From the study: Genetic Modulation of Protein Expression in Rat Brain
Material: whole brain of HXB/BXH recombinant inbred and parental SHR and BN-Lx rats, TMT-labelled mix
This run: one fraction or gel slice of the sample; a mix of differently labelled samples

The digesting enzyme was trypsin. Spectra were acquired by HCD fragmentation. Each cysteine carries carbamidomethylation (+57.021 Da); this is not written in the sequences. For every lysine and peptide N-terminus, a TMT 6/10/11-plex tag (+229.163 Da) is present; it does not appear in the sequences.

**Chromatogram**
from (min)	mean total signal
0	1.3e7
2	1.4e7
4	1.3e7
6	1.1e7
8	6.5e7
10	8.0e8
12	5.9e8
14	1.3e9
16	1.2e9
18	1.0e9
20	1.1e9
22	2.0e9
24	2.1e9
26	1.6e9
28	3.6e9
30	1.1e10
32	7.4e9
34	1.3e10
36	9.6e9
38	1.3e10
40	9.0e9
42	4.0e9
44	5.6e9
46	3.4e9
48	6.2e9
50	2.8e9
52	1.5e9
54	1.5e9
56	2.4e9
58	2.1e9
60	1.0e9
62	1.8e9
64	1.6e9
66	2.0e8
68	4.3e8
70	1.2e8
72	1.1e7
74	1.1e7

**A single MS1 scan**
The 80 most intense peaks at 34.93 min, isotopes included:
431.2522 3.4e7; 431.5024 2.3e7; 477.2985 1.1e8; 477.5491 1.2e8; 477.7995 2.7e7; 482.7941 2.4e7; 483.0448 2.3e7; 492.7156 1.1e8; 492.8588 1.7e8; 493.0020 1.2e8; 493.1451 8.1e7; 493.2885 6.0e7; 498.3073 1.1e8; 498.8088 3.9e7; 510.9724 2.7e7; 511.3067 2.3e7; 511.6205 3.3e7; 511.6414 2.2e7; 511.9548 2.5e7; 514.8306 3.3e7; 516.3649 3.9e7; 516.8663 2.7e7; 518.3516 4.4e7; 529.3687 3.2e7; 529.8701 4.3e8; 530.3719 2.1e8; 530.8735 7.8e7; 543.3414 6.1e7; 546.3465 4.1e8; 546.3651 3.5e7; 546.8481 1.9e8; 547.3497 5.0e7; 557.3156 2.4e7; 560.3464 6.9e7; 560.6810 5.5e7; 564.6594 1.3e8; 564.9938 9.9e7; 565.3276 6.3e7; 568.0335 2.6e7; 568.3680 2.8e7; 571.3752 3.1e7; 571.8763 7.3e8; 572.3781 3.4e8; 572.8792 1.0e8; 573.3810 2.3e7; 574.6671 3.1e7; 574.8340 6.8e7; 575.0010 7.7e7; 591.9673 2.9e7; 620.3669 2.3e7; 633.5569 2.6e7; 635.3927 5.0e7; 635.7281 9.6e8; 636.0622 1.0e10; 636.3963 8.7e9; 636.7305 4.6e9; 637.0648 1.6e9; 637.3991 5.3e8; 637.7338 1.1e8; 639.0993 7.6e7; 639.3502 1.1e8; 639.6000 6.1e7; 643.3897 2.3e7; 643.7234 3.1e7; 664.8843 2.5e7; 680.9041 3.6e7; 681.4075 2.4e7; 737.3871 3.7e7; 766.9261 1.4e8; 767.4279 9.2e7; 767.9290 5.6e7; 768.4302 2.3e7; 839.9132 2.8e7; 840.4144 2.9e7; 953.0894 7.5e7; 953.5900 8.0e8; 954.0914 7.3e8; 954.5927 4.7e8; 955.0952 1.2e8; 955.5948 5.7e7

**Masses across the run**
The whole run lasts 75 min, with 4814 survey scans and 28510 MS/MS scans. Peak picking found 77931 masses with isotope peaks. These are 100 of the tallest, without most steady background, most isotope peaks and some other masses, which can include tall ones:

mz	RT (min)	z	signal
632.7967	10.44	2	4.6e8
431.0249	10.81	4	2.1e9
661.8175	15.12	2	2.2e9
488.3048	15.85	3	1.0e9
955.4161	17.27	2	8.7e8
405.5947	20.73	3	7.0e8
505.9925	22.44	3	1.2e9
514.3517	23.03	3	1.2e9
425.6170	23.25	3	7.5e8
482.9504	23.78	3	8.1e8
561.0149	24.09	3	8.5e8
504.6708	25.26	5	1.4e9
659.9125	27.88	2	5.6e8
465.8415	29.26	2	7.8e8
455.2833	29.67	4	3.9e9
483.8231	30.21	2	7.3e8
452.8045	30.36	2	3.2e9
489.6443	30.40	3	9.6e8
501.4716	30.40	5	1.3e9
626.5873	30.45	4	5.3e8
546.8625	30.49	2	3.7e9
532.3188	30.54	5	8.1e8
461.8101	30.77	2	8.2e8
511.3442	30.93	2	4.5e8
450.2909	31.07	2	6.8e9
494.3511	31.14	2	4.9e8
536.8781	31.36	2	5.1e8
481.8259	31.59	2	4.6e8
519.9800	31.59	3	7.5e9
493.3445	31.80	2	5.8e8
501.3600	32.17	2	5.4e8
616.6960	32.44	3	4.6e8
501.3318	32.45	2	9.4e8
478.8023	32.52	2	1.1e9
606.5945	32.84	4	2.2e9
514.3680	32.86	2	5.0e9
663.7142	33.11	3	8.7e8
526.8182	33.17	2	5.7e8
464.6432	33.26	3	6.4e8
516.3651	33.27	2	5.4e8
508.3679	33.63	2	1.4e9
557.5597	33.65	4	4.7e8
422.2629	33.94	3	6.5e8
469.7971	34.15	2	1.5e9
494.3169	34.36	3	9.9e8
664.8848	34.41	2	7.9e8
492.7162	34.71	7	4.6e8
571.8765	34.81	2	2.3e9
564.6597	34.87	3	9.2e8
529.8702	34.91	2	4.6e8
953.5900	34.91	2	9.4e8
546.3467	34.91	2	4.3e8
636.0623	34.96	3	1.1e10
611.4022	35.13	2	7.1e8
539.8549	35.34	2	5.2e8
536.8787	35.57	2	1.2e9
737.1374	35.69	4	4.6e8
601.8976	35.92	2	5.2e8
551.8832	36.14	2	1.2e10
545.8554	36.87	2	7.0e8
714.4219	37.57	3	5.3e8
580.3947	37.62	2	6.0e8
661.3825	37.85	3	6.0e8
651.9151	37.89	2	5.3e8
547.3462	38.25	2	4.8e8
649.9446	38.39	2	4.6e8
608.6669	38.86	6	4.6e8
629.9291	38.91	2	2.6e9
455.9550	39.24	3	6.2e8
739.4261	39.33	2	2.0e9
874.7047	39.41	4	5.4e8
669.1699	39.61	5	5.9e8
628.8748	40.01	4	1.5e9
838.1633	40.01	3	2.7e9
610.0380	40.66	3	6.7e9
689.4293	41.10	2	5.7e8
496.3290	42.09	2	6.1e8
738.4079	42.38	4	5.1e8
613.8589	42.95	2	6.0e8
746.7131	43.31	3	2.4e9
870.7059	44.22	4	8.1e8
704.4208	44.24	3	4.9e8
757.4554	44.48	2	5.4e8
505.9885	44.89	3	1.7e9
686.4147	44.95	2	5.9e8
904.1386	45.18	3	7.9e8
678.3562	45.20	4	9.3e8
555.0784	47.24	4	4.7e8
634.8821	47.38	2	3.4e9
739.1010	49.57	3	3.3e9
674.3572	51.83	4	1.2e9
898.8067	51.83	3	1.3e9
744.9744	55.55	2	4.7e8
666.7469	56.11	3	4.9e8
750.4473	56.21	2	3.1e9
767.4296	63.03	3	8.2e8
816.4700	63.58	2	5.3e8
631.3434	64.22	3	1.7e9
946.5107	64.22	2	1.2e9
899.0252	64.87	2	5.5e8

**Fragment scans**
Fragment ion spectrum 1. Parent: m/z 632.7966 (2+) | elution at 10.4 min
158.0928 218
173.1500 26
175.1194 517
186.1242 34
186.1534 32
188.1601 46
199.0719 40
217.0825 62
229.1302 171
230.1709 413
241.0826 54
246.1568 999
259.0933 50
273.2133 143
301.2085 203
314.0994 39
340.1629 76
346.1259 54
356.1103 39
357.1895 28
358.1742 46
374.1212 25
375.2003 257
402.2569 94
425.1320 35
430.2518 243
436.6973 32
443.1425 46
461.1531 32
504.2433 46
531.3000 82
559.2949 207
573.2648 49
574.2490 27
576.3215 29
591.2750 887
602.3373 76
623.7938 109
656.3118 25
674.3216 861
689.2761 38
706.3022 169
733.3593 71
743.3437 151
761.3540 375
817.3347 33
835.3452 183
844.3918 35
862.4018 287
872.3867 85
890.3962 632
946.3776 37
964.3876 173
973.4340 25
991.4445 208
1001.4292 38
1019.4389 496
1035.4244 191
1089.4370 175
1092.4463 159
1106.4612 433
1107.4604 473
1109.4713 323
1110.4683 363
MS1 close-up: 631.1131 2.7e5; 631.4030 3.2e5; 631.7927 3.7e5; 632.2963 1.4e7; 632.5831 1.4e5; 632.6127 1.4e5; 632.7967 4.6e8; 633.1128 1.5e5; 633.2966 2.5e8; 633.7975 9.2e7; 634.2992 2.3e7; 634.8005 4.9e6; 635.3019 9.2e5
Matched peaks:
175.1194 y(1) +R
246.1568 y(2) +A
375.2003 y(3) +E
504.2433 y(4) +E
591.2750 y(5) +S
706.3022 y(6) +D
835.3452 y(7) +E
964.3876 y(8) +E
301.2085 b(1) +A
430.2518 b(2) +E
559.2949 b(3) +E
674.3216 b(4) +D
761.3540 b(5) +S
890.3962 b(6) +E
1019.4389 b(7) +E
158.0928 y(1)-NH3
229.1302 y(2)-NH3
357.1895 y(3)-H2O
358.1742 y(3)-NH3
573.2648 y(5)-H2O
574.2490 y(5)-NH3
689.2761 y(6)-NH3
817.3347 y(7)-H2O
946.3776 y(8)-H2O
656.3118 b(4)-H2O
743.3437 b(5)-H2O
872.3867 b(6)-H2O
1001.4292 b(7)-H2O
273.2133 a(1)
402.2569 a(2)
531.3000 a(3)
733.3593 a(5)
862.4018 a(6)
991.4445 a(7)
623.7938 precursor-H2O²⁺
199.0719 int(SE-H2O)
217.0825 int(SE)
241.0826 int(EE-H2O)
259.0933 int(EE)
346.1259 int(SEE)
356.1103 int(EED-H2O)
374.1212 int(EED)
461.1531 int(EEDS)
230.1709 cleaved tag
Best candidate: AEEDSEEAR
Conf.: 99%
Also possible: none found

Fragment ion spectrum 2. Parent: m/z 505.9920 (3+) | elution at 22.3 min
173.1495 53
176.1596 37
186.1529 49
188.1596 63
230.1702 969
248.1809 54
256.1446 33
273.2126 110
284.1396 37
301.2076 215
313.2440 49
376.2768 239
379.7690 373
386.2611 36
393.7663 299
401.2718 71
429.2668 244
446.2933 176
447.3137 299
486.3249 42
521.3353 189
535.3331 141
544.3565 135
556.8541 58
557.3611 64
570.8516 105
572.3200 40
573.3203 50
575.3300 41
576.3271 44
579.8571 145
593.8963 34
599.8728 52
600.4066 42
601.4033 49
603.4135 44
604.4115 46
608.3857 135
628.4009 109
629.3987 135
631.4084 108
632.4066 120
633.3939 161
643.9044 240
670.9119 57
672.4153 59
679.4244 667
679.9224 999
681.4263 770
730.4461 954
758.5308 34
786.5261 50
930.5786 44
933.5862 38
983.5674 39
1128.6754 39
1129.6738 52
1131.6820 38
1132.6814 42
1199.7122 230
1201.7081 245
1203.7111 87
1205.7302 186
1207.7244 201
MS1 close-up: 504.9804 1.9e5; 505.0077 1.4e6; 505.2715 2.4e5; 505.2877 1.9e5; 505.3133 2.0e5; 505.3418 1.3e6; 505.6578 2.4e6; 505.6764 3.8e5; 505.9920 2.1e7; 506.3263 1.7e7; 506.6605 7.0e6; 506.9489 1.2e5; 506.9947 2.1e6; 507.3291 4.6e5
Matched peaks:
376.2768 y(1) +K
447.3137 y(2) +A
633.3939 y(3) +W
730.4461 y(4) +P
544.3565 y(5)²⁺ +K
608.3857 y(6)²⁺ +Q
301.2076 b(1) +A
429.2668 b(2) +Q
786.5261 b(3) +K
393.7663 b(3)²⁺
535.3331 b(5)²⁺ +PW
570.8516 b(6)²⁺ +A
599.8728 y(6)-NH3²⁺
273.2126 a(1)
401.2718 a(2)
758.5308 a(3)
230.1702 cleaved tag
Best candidate: AQKPWAK
Conf.: 99%
Also possible: none found

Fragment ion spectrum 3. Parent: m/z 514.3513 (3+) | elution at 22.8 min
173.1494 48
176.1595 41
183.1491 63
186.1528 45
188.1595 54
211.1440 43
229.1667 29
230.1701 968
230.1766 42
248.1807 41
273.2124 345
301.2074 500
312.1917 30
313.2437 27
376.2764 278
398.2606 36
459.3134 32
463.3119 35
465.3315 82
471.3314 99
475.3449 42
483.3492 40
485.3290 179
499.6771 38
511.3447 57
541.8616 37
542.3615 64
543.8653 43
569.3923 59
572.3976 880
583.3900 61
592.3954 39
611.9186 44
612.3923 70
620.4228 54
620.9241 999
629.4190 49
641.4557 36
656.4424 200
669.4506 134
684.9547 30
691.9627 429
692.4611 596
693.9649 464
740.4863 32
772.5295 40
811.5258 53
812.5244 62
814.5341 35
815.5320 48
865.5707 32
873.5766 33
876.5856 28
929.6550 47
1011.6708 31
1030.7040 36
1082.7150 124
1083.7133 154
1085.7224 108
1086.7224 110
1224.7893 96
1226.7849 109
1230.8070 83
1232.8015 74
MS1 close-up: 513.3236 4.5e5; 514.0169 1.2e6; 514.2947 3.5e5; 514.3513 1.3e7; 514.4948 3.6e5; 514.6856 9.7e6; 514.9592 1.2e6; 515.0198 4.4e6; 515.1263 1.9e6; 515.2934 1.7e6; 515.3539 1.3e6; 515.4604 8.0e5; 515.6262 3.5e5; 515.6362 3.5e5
Matched peaks:
376.2764 y(1) +K
475.3449 y(2) +V
572.3976 y(3) +P
929.6550 y(4) +K
465.3315 y(4)²⁺
1030.7040 y(5) +T
620.9241 y(7)²⁺ +PL
301.2074 b(1) +A
398.2606 b(2) +P
511.3447 b(3) +L
612.3923 b(4) +T
485.3290 b(5)²⁺ +K
583.3900 b(7)²⁺ +PV
611.9186 y(7)-H2O²⁺
273.2124 a(1)
483.3492 a(3)
183.1491 int(PL-CO)
211.1440 int(PL)
312.1917 int(PLT)
459.3134 int(TK)
669.4506 int(PLTK)
865.5707 int(PLTKPV)
230.1701 cleaved tag
Best candidate: APLTKPVK
Conf.: 99%
Also possible: none found

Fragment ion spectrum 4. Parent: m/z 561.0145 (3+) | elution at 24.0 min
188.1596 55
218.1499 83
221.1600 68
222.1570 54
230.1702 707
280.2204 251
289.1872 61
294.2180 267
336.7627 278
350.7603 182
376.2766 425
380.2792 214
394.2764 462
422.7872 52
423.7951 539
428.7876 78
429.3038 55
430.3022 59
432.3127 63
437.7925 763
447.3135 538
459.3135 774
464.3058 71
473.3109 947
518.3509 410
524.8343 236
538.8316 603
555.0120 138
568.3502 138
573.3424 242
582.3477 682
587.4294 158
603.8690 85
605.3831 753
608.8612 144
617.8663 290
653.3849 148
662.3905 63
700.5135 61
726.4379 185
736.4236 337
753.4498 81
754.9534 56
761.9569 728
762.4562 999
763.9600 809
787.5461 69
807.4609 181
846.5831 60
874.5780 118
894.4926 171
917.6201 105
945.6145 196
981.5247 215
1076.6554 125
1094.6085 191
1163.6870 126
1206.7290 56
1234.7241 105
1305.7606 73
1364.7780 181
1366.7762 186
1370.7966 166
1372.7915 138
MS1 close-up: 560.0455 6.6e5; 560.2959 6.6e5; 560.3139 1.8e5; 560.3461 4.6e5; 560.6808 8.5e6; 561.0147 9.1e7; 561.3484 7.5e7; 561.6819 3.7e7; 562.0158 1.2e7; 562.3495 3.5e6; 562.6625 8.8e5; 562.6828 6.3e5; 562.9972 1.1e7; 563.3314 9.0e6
Matched peaks:
376.2766 y(1) +K
447.3135 y(2) +A
518.3509 y(3) +A
605.3831 y(4) +S
736.4236 y(5) +M
807.4609 y(6) +A
894.4926 y(7) +S
981.5247 y(8) +S
1094.6085 y(9) +L
587.4294 b(1) +K
294.2180 b(1)²⁺
700.5135 b(2) +L
350.7603 b(2)²⁺
787.5461 b(3) +S
394.2764 b(3)²⁺
874.5780 b(4) +S
437.7925 b(4)²⁺
945.6145 b(5) +A
473.3109 b(5)²⁺
1076.6554 b(6) +M
538.8316 b(6)²⁺
1163.6870 b(7) +S
582.3477 b(7)²⁺
1234.7241 b(8) +A
617.8663 b(8)²⁺
1305.7606 b(9) +A
653.3849 b(9)²⁺
429.3038 y(2)-H2O
428.7876 b(4)-H2O²⁺
464.3058 b(5)-H2O²⁺
573.3424 b(7)-H2O²⁺
608.8612 b(8)-H2O²⁺
846.5831 a(4)
917.6201 a(5)
1206.7290 a(8)
555.0120 precursor-H2O³⁺
230.1702 cleaved tag
Best candidate: KLSSAMSAAK
Conf.: 99%
Also possible: none found

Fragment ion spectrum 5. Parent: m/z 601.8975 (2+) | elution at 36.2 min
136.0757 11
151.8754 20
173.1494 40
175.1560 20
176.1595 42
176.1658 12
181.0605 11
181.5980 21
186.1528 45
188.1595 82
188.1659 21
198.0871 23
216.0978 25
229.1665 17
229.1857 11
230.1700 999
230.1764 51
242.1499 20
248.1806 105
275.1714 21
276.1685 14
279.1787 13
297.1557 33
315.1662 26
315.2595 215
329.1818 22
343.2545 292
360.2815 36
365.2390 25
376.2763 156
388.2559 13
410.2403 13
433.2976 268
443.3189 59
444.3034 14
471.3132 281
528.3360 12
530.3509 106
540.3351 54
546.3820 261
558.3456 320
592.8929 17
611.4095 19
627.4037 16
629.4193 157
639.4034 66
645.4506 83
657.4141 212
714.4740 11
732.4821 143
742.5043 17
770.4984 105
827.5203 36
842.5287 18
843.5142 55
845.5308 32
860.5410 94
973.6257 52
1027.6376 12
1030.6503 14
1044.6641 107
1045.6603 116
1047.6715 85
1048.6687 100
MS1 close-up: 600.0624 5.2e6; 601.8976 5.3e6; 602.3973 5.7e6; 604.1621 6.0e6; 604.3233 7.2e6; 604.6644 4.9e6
Matched peaks:
376.2763 y(1) +K
433.2976 y(2) +G
546.3820 y(3) +L
645.4506 y(4) +V
732.4821 y(5) +S
860.5410 y(6) +Q
343.2545 b(1) +L
471.3132 b(2) +Q
558.3456 b(3) +S
657.4141 b(4) +V
770.4984 b(5) +L
827.5203 b(6) +G
714.4740 y(5)-H2O
842.5287 y(6)-H2O
843.5142 y(6)-NH3
540.3351 b(3)-H2O
639.4034 b(4)-H2O
315.2595 a(1)
443.3189 a(2)
530.3509 a(3)
629.4193 a(4)
742.5043 a(5)
592.8929 precursor-H2O²⁺
198.0871 int(QS-H2O)
216.0978 int(QS)
297.1557 int(QSV-H2O)
315.1662 int(QSV)
230.1700 cleaved tag
Best candidate: LQSVLGK
Conf.: 99%
Also possible: none found

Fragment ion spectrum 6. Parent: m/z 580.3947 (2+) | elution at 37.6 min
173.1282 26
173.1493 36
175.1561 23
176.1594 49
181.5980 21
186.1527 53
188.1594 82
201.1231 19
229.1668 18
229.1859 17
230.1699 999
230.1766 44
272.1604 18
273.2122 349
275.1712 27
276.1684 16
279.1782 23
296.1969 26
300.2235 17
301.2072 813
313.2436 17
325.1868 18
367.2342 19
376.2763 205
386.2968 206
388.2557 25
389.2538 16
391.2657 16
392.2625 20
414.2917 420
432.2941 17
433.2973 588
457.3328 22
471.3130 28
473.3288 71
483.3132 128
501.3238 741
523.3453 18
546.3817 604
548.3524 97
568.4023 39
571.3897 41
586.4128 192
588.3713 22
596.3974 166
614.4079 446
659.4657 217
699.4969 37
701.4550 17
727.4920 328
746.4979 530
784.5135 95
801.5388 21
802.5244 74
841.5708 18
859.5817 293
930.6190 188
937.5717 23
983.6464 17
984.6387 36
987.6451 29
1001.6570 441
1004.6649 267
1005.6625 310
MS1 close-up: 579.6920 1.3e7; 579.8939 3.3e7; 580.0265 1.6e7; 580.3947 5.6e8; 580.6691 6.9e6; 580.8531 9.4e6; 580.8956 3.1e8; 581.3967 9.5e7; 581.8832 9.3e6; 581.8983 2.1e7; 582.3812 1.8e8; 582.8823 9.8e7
Matched peaks:
376.2763 y(1) +K
433.2973 y(2) +G
546.3817 y(3) +L
659.4657 y(4) +I
746.4979 y(5) +S
859.5817 y(6) +I
301.2072 b(1) +A
414.2917 b(2) +I
501.3238 b(3) +S
614.4079 b(4) +I
727.4920 b(5) +L
784.5135 b(6) +G
841.5708 y(6)-H2O
483.3132 b(3)-H2O
596.3974 b(4)-H2O
273.2122 a(1)
386.2968 a(2)
473.3288 a(3)
586.4128 a(4)
699.4969 a(5)
571.3897 precursor-H2O²⁺
173.1282 int(IS-CO)
201.1231 int(IS)
230.1699 cleaved tag
Best candidate: AISILGK
Conf.: 45%
Also possible: ALSLIGK, 30%; AISLLGK, 20%
Mass alone cannot separate the I and L versions.

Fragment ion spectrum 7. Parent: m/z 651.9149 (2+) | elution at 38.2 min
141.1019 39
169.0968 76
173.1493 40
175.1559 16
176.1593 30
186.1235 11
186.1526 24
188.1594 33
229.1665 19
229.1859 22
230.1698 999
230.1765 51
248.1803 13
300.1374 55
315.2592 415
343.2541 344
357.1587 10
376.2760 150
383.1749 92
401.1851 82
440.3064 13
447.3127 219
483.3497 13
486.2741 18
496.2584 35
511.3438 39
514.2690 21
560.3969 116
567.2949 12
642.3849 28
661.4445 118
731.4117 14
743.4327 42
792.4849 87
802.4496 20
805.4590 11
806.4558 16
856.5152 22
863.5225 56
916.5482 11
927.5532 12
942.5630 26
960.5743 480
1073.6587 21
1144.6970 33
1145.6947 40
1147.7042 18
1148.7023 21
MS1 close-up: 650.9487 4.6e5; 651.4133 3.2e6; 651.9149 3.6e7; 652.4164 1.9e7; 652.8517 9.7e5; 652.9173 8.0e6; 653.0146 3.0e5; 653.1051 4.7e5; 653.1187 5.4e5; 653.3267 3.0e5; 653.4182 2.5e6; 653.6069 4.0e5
Matched peaks:
376.2760 y(1) +K
447.3127 y(2) +A
560.3969 y(3) +I
661.4445 y(4) +T
792.4849 y(5) +M
863.5225 y(6) +A
960.5743 y(7) +P
343.2541 b(1) +I
440.3064 b(2) +P
511.3438 b(3) +A
642.3849 b(4) +M
743.4327 b(5) +T
856.5152 b(6) +I
927.5532 b(7) +A
942.5630 y(7)-H2O
315.2592 a(1)
483.3497 a(3)
141.1019 int(PA-CO)
169.0968 int(PA)
300.1374 int(PAM)
401.1851 int(PAMT)
514.2690 int(PAMTI)
230.1698 cleaved tag
Best candidate: IPAMTIAK
Conf.: 99%
Also possible: none found

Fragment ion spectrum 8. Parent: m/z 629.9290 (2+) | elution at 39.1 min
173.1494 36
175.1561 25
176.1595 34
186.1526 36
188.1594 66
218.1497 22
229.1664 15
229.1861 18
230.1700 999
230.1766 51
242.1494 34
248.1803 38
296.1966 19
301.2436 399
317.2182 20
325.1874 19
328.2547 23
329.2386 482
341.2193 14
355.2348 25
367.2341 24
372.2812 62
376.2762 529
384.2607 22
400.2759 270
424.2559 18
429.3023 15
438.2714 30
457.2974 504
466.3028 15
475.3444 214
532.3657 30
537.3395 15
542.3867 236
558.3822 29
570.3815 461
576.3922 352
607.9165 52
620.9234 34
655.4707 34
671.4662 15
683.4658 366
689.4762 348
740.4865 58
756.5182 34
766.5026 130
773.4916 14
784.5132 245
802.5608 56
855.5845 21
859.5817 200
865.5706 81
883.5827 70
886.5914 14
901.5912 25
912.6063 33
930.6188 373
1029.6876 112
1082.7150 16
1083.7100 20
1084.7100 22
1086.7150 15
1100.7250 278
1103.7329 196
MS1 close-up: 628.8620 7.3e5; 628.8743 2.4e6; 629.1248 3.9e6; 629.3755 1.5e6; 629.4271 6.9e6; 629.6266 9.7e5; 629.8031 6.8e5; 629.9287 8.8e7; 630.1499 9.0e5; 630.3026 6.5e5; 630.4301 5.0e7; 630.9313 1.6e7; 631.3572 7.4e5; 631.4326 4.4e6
Matched peaks:
376.2762 y(1) +K
475.3444 y(2) +V
576.3922 y(3) +T
689.4762 y(4) +L
802.5608 y(5) +I
859.5817 y(6) +G
930.6188 y(7) +A
329.2386 b(1) +V
400.2759 b(2) +A
457.2974 b(3) +G
570.3815 b(4) +I
683.4658 b(5) +L
784.5132 b(6) +T
883.5827 b(7) +V
558.3822 y(3)-H2O
671.4662 y(4)-H2O
912.6063 y(7)-H2O
766.5026 b(6)-H2O
865.5706 b(7)-H2O
301.2436 a(1)
372.2812 a(2)
429.3023 a(3)
542.3867 a(4)
655.4707 a(5)
756.5182 a(6)
855.5845 a(7)
620.9234 precursor-H2O²⁺
242.1494 int(AGI)
355.2348 int(AGIL)
230.1700 cleaved tag
Best candidate: VAGILTVK
Conf.: 99%
Also possible: none found

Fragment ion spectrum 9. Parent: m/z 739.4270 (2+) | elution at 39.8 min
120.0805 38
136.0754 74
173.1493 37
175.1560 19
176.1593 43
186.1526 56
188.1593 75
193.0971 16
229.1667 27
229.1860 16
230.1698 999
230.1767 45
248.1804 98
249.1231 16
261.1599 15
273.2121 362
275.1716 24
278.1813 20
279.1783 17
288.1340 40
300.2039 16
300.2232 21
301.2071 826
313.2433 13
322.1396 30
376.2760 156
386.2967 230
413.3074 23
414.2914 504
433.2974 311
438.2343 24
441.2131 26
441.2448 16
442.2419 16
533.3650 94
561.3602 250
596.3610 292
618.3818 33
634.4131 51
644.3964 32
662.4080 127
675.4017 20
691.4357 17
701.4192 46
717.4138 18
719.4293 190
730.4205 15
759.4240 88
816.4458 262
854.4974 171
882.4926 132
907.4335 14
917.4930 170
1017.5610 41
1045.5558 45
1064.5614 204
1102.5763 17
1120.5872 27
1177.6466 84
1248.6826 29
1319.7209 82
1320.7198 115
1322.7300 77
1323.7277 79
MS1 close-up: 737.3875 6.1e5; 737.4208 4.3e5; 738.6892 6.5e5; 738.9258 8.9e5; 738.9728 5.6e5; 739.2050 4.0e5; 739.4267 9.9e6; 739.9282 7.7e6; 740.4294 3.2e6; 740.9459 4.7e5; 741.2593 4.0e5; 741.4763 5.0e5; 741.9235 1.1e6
Matched peaks:
376.2760 y(1) +K
433.2974 y(2) +G
596.3610 y(3) +Y
759.4240 y(4) +Y
816.4458 y(5) +G
917.4930 y(6) +T
1064.5614 y(7) +F
1177.6466 y(8) +I
301.2071 b(1) +A
414.2914 b(2) +I
561.3602 b(3) +F
662.4080 b(4) +T
719.4293 b(5) +G
882.4926 b(6) +Y
1045.5558 b(7) +Y
1102.5763 b(8) +G
644.3964 b(4)-H2O
701.4192 b(5)-H2O
273.2121 a(1)
386.2967 a(2)
533.3650 a(3)
634.4131 a(4)
691.4357 a(5)
854.4974 a(6)
1017.5610 a(7)
730.4205 precursor-H2O²⁺
249.1231 int(FT)
261.1599 int(IF)
322.1396 int(TGY)
120.0805 imm(F)
136.0754 imm(Y)
230.1698 cleaved tag
Best candidate: AIFTGYYGK
Conf.: 99%
Also possible: none found

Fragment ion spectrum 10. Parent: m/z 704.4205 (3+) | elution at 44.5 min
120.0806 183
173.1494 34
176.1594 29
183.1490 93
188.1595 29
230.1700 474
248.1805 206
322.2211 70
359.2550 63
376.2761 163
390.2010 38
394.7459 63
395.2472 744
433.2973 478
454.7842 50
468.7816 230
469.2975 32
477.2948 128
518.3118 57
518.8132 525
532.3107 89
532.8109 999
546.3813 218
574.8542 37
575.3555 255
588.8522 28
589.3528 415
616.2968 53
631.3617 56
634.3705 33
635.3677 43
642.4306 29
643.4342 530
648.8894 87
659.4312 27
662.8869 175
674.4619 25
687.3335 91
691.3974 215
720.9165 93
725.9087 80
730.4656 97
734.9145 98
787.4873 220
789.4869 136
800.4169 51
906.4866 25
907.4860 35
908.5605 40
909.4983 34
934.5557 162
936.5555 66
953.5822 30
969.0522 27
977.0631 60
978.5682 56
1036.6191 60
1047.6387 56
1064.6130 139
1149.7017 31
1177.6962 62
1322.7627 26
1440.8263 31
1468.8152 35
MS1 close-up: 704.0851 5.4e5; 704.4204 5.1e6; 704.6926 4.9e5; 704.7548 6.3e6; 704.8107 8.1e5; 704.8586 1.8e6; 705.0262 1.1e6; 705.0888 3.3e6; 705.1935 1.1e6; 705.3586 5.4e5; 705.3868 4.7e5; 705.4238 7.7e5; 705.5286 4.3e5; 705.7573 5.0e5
Matched peaks:
376.2761 y(1) +K
433.2973 y(2) +G
546.3813 y(3) +L
643.4342 y(4) +P
322.2211 y(4)²⁺
730.4656 y(5) +S
787.4873 y(6) +G
934.5557 y(7) +F
1047.6387 y(8) +L
1322.7627 y(10) +FQ
674.4619 b(2) +SK
789.4869 b(3) +D
395.2472 b(3)²⁺
936.5555 b(4) +F
468.7816 b(4)²⁺
1064.6130 b(5) +Q
532.8109 b(5)²⁺
1177.6962 b(6) +L
589.3528 b(6)²⁺
662.8869 b(7)²⁺ +F
691.3974 b(8)²⁺ +G
1468.8152 b(9) +S
734.9145 b(9)²⁺
725.9087 b(9)-H2O²⁺
908.5605 a(4)
1036.6191 a(5)
1149.7017 a(6)
1440.8263 a(9)
120.0806 imm(F)
230.1700 cleaved tag
Best candidate: SKDFQLFGSPLGK
Conf.: 99%
Also possible: none found

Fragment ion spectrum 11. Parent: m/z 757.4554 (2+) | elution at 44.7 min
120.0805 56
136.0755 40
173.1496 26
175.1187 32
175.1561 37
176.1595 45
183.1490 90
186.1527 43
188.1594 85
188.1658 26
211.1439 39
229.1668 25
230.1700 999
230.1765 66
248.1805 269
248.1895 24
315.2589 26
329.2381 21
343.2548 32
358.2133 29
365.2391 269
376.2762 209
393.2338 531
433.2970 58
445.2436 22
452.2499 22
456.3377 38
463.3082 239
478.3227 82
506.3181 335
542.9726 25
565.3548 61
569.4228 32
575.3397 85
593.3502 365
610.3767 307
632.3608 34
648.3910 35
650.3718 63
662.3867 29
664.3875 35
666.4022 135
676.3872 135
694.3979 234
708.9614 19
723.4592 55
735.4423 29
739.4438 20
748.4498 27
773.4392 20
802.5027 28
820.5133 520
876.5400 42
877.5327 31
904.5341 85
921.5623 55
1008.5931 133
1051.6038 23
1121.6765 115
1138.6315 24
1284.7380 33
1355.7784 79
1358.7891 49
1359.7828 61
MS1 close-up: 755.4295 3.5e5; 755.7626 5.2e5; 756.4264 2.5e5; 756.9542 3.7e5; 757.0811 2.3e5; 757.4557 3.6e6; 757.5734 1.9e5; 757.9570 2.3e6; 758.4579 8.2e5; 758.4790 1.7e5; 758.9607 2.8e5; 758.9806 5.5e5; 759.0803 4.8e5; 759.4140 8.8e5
Matched peaks:
376.2762 y(1) +K
463.3082 y(2) +S
610.3767 y(3) +F
723.4592 y(4) +I
820.5133 y(5) +P
921.5623 y(6) +T
1008.5931 y(7) +S
1121.6765 y(8) +L
393.2338 b(1) +Y
506.3181 b(2) +L
593.3502 b(3) +S
694.3979 b(4) +T
904.5341 b(6) +PI
1051.6038 b(7) +F
1138.6315 b(8) +S
802.5027 y(5)-H2O
575.3397 b(3)-H2O
676.3872 b(4)-H2O
773.4392 b(5)-H2O
365.2391 a(1)
478.3227 a(2)
565.3548 a(3)
666.4022 a(4)
876.5400 a(6)
748.4498 precursor-H2O²⁺
183.1490 int(PI-CO)
211.1439 int(PI)
358.2133 int(PIF)
445.2436 int(PIFS)
120.0805 imm(F)
136.0755 imm(Y)
230.1700 cleaved tag
Best candidate: YLSTPIFSK
Conf.: 99%
Also possible: none found

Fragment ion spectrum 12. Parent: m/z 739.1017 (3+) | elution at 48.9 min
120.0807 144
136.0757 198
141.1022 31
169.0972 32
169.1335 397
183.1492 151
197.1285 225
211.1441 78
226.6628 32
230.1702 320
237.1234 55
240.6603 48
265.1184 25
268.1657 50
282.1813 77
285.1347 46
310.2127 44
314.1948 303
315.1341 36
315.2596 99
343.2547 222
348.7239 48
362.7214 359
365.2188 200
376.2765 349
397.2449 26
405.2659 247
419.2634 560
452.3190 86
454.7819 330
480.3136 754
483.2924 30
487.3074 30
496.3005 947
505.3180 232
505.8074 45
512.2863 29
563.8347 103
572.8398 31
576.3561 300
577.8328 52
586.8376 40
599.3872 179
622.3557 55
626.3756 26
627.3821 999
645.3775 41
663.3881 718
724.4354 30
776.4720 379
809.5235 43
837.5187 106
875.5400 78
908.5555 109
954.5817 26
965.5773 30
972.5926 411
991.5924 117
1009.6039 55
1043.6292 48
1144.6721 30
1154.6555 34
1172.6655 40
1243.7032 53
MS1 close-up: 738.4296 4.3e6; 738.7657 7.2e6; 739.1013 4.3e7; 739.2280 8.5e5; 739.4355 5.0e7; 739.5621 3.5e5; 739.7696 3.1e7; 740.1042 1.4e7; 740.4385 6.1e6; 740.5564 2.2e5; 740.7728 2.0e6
Matched peaks:
376.2765 y(1) +K
505.3180 y(2) +E
576.3561 y(3) +A
663.3881 y(4) +S
776.4720 y(5) +I
875.5400 y(6) +V
972.5926 y(7) +P
1043.6292 y(8) +A
343.2547 b(1) +I
480.3136 b(2) +H
240.6603 b(2)²⁺
627.3821 b(3) +F
314.1948 b(3)²⁺
724.4354 b(4) +P
362.7214 b(4)²⁺
837.5187 b(5) +L
419.2634 b(5)²⁺
908.5555 b(6) +A
454.7819 b(6)²⁺
1009.6039 b(7) +T
1172.6655 b(8) +Y
586.8376 b(8)²⁺
1243.7032 b(9) +A
622.3557 b(9)²⁺
487.3074 y(2)-H2O
645.3775 y(4)-H2O
954.5817 y(7)-H2O
991.5924 b(7)-H2O
496.3005 b(7)-H2O²⁺
1154.6555 b(8)-H2O
577.8328 b(8)-H2O²⁺
315.2596 a(1)
452.3190 a(2)
599.3872 a(3)
809.5235 a(5)
1144.6721 a(8)
141.1022 int(AP-CO)
169.0972 int(AP)
169.1335 int(PV-CO)
183.1492 int(PL-CO)
197.1285 int(PV)
211.1441 int(PL)
237.1234 int(TY-CO)
265.1184 int(TY)
268.1657 int(APV)
282.1813 int(PLA)
285.1347 int(HF)
310.2127 int(PVI)
397.2449 int(PVIS)
120.0807 imm(F)
136.0757 imm(Y)
230.1702 cleaved tag
Best candidate: IHFPLATYAPVISAEK
Conf.: 99%
Also possible: none found

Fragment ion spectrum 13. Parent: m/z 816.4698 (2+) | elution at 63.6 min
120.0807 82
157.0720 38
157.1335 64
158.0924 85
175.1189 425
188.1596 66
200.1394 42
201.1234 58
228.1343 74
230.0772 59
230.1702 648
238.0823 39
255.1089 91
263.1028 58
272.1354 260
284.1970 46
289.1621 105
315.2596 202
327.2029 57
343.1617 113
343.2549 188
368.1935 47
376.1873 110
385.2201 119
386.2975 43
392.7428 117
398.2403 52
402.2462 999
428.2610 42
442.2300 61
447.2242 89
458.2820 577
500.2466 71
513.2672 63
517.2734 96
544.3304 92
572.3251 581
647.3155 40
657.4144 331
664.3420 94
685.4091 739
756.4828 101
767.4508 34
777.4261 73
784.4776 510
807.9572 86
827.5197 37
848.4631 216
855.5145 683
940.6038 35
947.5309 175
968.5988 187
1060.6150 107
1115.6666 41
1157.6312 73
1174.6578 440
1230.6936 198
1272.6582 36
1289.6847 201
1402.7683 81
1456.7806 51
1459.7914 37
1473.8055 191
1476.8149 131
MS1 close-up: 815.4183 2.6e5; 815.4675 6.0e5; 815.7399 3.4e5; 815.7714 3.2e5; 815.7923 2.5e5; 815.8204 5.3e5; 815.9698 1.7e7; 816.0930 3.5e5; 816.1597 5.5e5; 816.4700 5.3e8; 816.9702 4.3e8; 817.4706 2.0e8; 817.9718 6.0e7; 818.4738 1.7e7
Matched peaks:
175.1189 y(1) +R
289.1621 y(2) +N
402.2462 y(3) +I
517.2734 y(4) +D
664.3420 y(5) +F
777.4261 y(6) +I
848.4631 y(7) +A
947.5309 y(8) +V
1060.6150 y(9) +L
1174.6578 y(10) +N
1289.6847 y(11) +D
343.2549 b(1) +L
458.2820 b(2) +D
572.3251 b(3) +N
685.4091 b(4) +L
784.4776 b(5) +V
855.5145 b(6) +A
968.5988 b(7) +I
1115.6666 b(8) +F
1230.6936 b(9) +D
158.0924 y(1)-NH3
272.1354 y(2)-NH3
385.2201 y(3)-NH3
500.2466 y(4)-NH3
647.3155 y(5)-NH3
1157.6312 y(10)-NH3
1272.6582 y(11)-NH3
767.4508 b(5)-NH3
315.2596 a(1)
544.3304 a(3)
657.4144 a(4)
756.4828 a(5)
827.5197 a(6)
940.6038 a(7)
807.9572 precursor-NH3²⁺
200.1394 int(NL-CO)
228.1343 int(NL)
230.0772 int(DN)
263.1028 int(FD)
284.1970 int(LVA)
327.2029 int(NLV)
343.1617 int(DNL)
376.1873 int(IFD)
398.2403 int(NLVA)
442.2300 int(DNLV)
447.2242 int(AIFD)
120.0807 imm(F)
230.1702 cleaved tag
Best candidate: LDNLVAIFDINR
Conf.: 99%
Also possible: none found

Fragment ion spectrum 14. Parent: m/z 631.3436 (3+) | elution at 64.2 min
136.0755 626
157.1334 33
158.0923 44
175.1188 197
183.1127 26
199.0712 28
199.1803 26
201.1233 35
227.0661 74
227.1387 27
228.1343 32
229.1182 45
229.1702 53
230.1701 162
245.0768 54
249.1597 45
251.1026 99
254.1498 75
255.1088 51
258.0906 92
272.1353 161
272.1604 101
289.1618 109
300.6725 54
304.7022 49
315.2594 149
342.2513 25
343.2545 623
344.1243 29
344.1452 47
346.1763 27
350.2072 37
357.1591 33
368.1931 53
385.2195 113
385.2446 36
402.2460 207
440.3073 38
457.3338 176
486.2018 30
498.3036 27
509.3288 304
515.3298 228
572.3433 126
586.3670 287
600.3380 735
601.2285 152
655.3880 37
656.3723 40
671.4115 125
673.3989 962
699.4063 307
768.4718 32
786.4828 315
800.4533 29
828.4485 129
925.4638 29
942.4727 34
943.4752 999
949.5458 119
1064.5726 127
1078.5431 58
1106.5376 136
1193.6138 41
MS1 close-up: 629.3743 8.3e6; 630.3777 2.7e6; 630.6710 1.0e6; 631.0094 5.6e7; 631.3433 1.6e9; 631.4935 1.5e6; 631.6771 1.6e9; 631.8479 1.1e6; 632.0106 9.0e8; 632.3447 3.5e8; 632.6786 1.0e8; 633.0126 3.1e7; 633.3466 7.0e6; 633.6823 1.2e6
Matched peaks:
175.1188 y(1) +R
289.1618 y(2) +N
402.2460 y(3) +L
515.3298 y(4) +I
586.3670 y(5) +A
673.3989 y(6) +S
786.4828 y(7) +L
949.5458 y(8) +Y
1064.5726 y(9) +D
1193.6138 y(10) +E
343.2545 b(1) +L
440.3073 b(2) +P
600.3380 b(3) +C
699.4063 b(4) +V
828.4485 b(5) +E
943.4752 b(6) +D
1106.5376 b(7) +Y
158.0923 y(1)-NH3
272.1353 y(2)-NH3
385.2195 y(3)-NH3
498.3036 y(4)-NH3
655.3880 y(6)-H2O
656.3723 y(6)-NH3
768.4718 y(7)-H2O
925.4638 b(6)-H2O
315.2594 a(1)
572.3433 a(3)
671.4115 a(4)
800.4533 a(5)
1078.5431 a(7)
183.1127 int(LS-H2O)
201.1233 int(LS)
227.0661 int(ED-H2O)
228.1343 int(LN)
229.1182 int(VE)
245.0768 int(ED)
254.1498 int(LSA-H2O)
258.0906 int(PC)
272.1604 int(LSA)
344.1452 int(VED)
357.1591 int(PCV)
385.2446 int(LSAI)
486.2018 int(PCVE)
601.2285 int(PCVED)
136.0755 imm(Y)
230.1701 cleaved tag
Best candidate: LPCVEDYLSAILNR
Conf.: 99%
Also possible: none found

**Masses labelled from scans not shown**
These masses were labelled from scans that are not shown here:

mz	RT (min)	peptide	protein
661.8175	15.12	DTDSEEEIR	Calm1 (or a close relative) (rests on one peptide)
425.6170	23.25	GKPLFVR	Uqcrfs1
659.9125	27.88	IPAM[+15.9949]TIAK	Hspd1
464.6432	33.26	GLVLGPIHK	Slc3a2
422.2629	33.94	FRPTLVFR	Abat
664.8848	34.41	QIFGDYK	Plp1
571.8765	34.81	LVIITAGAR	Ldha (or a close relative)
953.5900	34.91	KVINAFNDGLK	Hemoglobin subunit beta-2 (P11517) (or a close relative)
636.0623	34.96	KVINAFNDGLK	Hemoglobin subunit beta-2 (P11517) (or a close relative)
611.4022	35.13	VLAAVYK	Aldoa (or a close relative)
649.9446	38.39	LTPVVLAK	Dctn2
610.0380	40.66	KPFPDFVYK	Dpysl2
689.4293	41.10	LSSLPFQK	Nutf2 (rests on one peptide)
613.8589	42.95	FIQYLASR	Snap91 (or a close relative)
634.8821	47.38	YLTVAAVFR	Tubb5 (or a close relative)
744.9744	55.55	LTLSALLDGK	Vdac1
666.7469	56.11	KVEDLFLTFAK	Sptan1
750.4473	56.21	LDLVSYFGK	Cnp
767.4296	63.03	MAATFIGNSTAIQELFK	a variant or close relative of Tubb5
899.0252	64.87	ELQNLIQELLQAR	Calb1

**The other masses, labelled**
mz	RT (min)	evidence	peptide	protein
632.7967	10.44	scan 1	AEEDSEEAR	Cdc37
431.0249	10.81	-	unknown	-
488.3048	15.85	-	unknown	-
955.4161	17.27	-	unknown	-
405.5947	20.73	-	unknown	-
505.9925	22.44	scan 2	AQKPWAK	Pacsin1 (or a close relative)
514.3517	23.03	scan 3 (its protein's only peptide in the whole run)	APLTKPVK	Cend1 (rests on one peptide)
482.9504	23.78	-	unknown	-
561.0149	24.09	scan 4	KLSSAMSAAK	Mdh1
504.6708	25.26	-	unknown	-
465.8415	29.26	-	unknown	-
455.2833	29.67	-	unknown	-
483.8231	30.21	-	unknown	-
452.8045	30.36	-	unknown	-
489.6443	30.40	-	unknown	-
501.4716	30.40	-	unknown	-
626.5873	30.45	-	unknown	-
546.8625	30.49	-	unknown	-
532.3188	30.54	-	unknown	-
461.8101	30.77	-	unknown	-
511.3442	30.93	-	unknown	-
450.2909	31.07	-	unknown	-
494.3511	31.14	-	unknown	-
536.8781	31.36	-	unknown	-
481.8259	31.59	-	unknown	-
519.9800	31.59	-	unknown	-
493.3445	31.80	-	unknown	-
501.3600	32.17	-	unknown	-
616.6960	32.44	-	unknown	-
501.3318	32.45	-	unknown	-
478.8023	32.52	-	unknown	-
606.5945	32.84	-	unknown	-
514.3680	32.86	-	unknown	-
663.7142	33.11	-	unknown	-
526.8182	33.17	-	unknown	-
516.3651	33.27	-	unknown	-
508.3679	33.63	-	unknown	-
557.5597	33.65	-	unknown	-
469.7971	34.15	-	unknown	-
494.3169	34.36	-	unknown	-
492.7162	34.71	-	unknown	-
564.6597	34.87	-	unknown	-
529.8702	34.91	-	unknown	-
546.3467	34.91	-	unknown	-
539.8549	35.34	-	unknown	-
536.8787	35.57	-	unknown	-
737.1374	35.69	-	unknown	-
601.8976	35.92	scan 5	LQSVLGK	Dctn2
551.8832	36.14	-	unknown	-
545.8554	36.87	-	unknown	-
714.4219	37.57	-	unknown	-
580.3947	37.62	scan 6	AISILGK (I or L uncertain)	Ldhb (or a close relative)
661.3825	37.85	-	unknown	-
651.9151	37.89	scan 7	IPAMTIAK	Hspd1
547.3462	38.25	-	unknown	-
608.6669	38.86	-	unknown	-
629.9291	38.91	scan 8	VAGILTVK	Aco2
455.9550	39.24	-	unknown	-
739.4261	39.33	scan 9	AIFTGYYGK	Cnp
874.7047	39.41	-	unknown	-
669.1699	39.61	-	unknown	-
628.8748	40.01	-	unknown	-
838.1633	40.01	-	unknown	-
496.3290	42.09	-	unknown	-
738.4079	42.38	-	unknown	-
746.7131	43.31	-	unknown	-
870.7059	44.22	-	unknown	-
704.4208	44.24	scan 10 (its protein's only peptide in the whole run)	SKDFQLFGSPLGK	Tf (rests on one peptide)
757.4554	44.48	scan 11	YLSTPIFSK	Gstm1
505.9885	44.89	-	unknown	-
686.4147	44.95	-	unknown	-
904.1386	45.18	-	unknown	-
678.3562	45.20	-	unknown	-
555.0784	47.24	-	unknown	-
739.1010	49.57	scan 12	IHFPLATYAPVISAEK	Tuba1a (or a close relative)
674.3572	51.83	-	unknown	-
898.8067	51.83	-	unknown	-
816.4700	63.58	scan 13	LDNLVAIFDINR	Tkt
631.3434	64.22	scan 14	LPCVEDYLSAILNR	Alb
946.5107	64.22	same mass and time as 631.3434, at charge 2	LPCVEDYLSAILNR	Alb

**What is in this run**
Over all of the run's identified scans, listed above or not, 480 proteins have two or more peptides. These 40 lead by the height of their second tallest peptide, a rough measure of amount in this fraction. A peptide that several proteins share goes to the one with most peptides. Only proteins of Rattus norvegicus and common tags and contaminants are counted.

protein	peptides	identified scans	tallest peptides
Tubulin beta-5 chain (Tubb5, P69897)	11	63	3.4e9 2.2e9 8.2e8
2',3'-cyclic-nucleotide 3'-phosphodiesterase (Cnp, P13233)	6	13	3.1e9 2.0e9 1.9e8
Dynactin subunit 2 (Dctn2, Q6AYH5)	3	6	5.2e8 4.6e8 4.9e6
Spectrin alpha chain, non-erythrocytic 1 (Sptan1, P16086)	7	13	4.9e8 3.4e8 8.9e6
Transketolase (Tkt, P50137)	5	15	5.3e8 3.0e8 2.8e6
Hsp90 co-chaperone Cdc37 (Cdc37, Q63692)	2	4	4.6e8 2.6e8
Citrate synthase, mitochondrial (Cs, Q8VHF5)	5	7	2.6e8 2.0e8 5.6e6
Elongation factor 2 (Eef2, P05197)	7	13	3.1e8 1.9e8 4.5e7
AP-2 complex subunit alpha-2 (Ap2a2, P18484)	2	8	2.9e8 1.7e8
Alpha-actinin-1 (Actn1, Q9Z1P2)	3	4	2.0e8 1.5e8 8.9e6
Tubulin alpha-1A chain (Tuba1a, P68370) (or a close relative)	8	30	3.3e9 1.4e8 3.9e7
Glyceraldehyde-3-phosphate dehydrogenase (Gapdh, P04797)	5	8	1.4e8 1.2e8 9.2e5
Erythrocyte membrane protein band 4.1-like 3 (Epb41l3, A6KF70)	3	8	1.5e8 1.1e8 4.5e7
Peripheral plasma membrane protein CASK (Cask, Q62915)	3	5	1.2e8 1.1e8 8.6e7
Importin subunit beta-1 (Kpnb1, P52296)	3	5	1.6e8 9.9e7 1.0e6
V-type proton ATPase subunit H (Atp6v1h, A0A8I6ACJ2)	3	5	1.0e8 8.4e7 2.2e7
Transitional endoplasmic reticulum ATPase (Vcp, P46462)	5	11	4.6e8 8.2e7 2.1e6
Cytochrome b-c1 complex subunit Rieske, mitochondrial (Uqcrfs1, P20788)	3	8	7.5e8 7.9e7 0
Vesicle-fusing ATPase (Nsf, Q9QUL6)	3	6	4.0e8 6.8e7 2.2e6
Calcium binding protein 39 (Cab39, A0A0G2JZH0)	4	4	1.3e8 6.8e7 3.9e6
Small ribosomal subunit protein eS4 (Rps4x, P62703)	2	2	3.3e8 6.8e7
Large ribosomal subunit protein uL2 (Rpl8, P62919)	2	3	1.2e8 5.7e7
Ankyrin 2 (Ank2, A0A0G2KAS9)	6	8	2.7e8 5.6e7 4.6e7
Glycerol-3-phosphate phosphatase (Pgp, D3ZDK7)	2	3	7.6e7 5.1e7
Aconitate hydratase, mitochondrial (Aco2, Q9ER34)	7	9	2.6e9 4.1e7 1.8e7
Cytoplasmic dynein 1 heavy chain 1 (Dync1h1, P38650)	7	9	4.8e7 3.8e7 1.7e7
Transcriptional regulator protein Pur-beta (Purb, Q68A21)	2	8	7.4e7 3.8e7
Complement C3 (C3, P01026)	3	5	1.4e8 3.7e7 1.1e7
Clathrin coat assembly protein AP180 (Snap91, Q05140)	5	5	6.0e8 3.6e7 3.1e7
10 kDa heat shock protein, mitochondrial (Hspe1, P26772)	3	7	7.3e7 3.4e7 2.1e7
Heat shock protein HSP 90-alpha (Hsp90aa1, P82995)	5	6	3.8e7 3.4e7 2.7e6
Prefoldin subunit 5 (Pfdn5_predicted, A6KCU4)	2	4	1.2e8 3.4e7
Microtubule-associated protein 1B (Map1b, P15205)	4	7	2.1e8 3.2e7 2.1e6
cGMP-dependent 3',5'-cyclic phosphodiesterase (Pde2a, Q01062)	2	4	7.8e7 3.2e7
60 kDa heat shock protein, mitochondrial (Hspd1, P63039)	5	21	5.6e8 2.9e7 4.7e6
Isocitrate dehydrogenase [NADP], mitochondrial (Idh2, P56574)	2	3	2.9e8 2.9e7
Potassium voltage-gated channel subfamily A member 1 (Kcna1, P10499)	2	3	6.5e7 2.8e7
Brefeldin A-inhibited guanine nucleotide-exchange protein 1 (Arfgef1, D4A631)	4	5	2.5e7 2.5e7 3.0e6
GrpE protein homolog 1, mitochondrial (Grpel1, P97576)	2	2	2.7e7 2.5e7
Flavin reductase (NADPH) (Blvrb, A0A8I5ZUN1)	3	3	4.2e7 2.4e7 4.2e6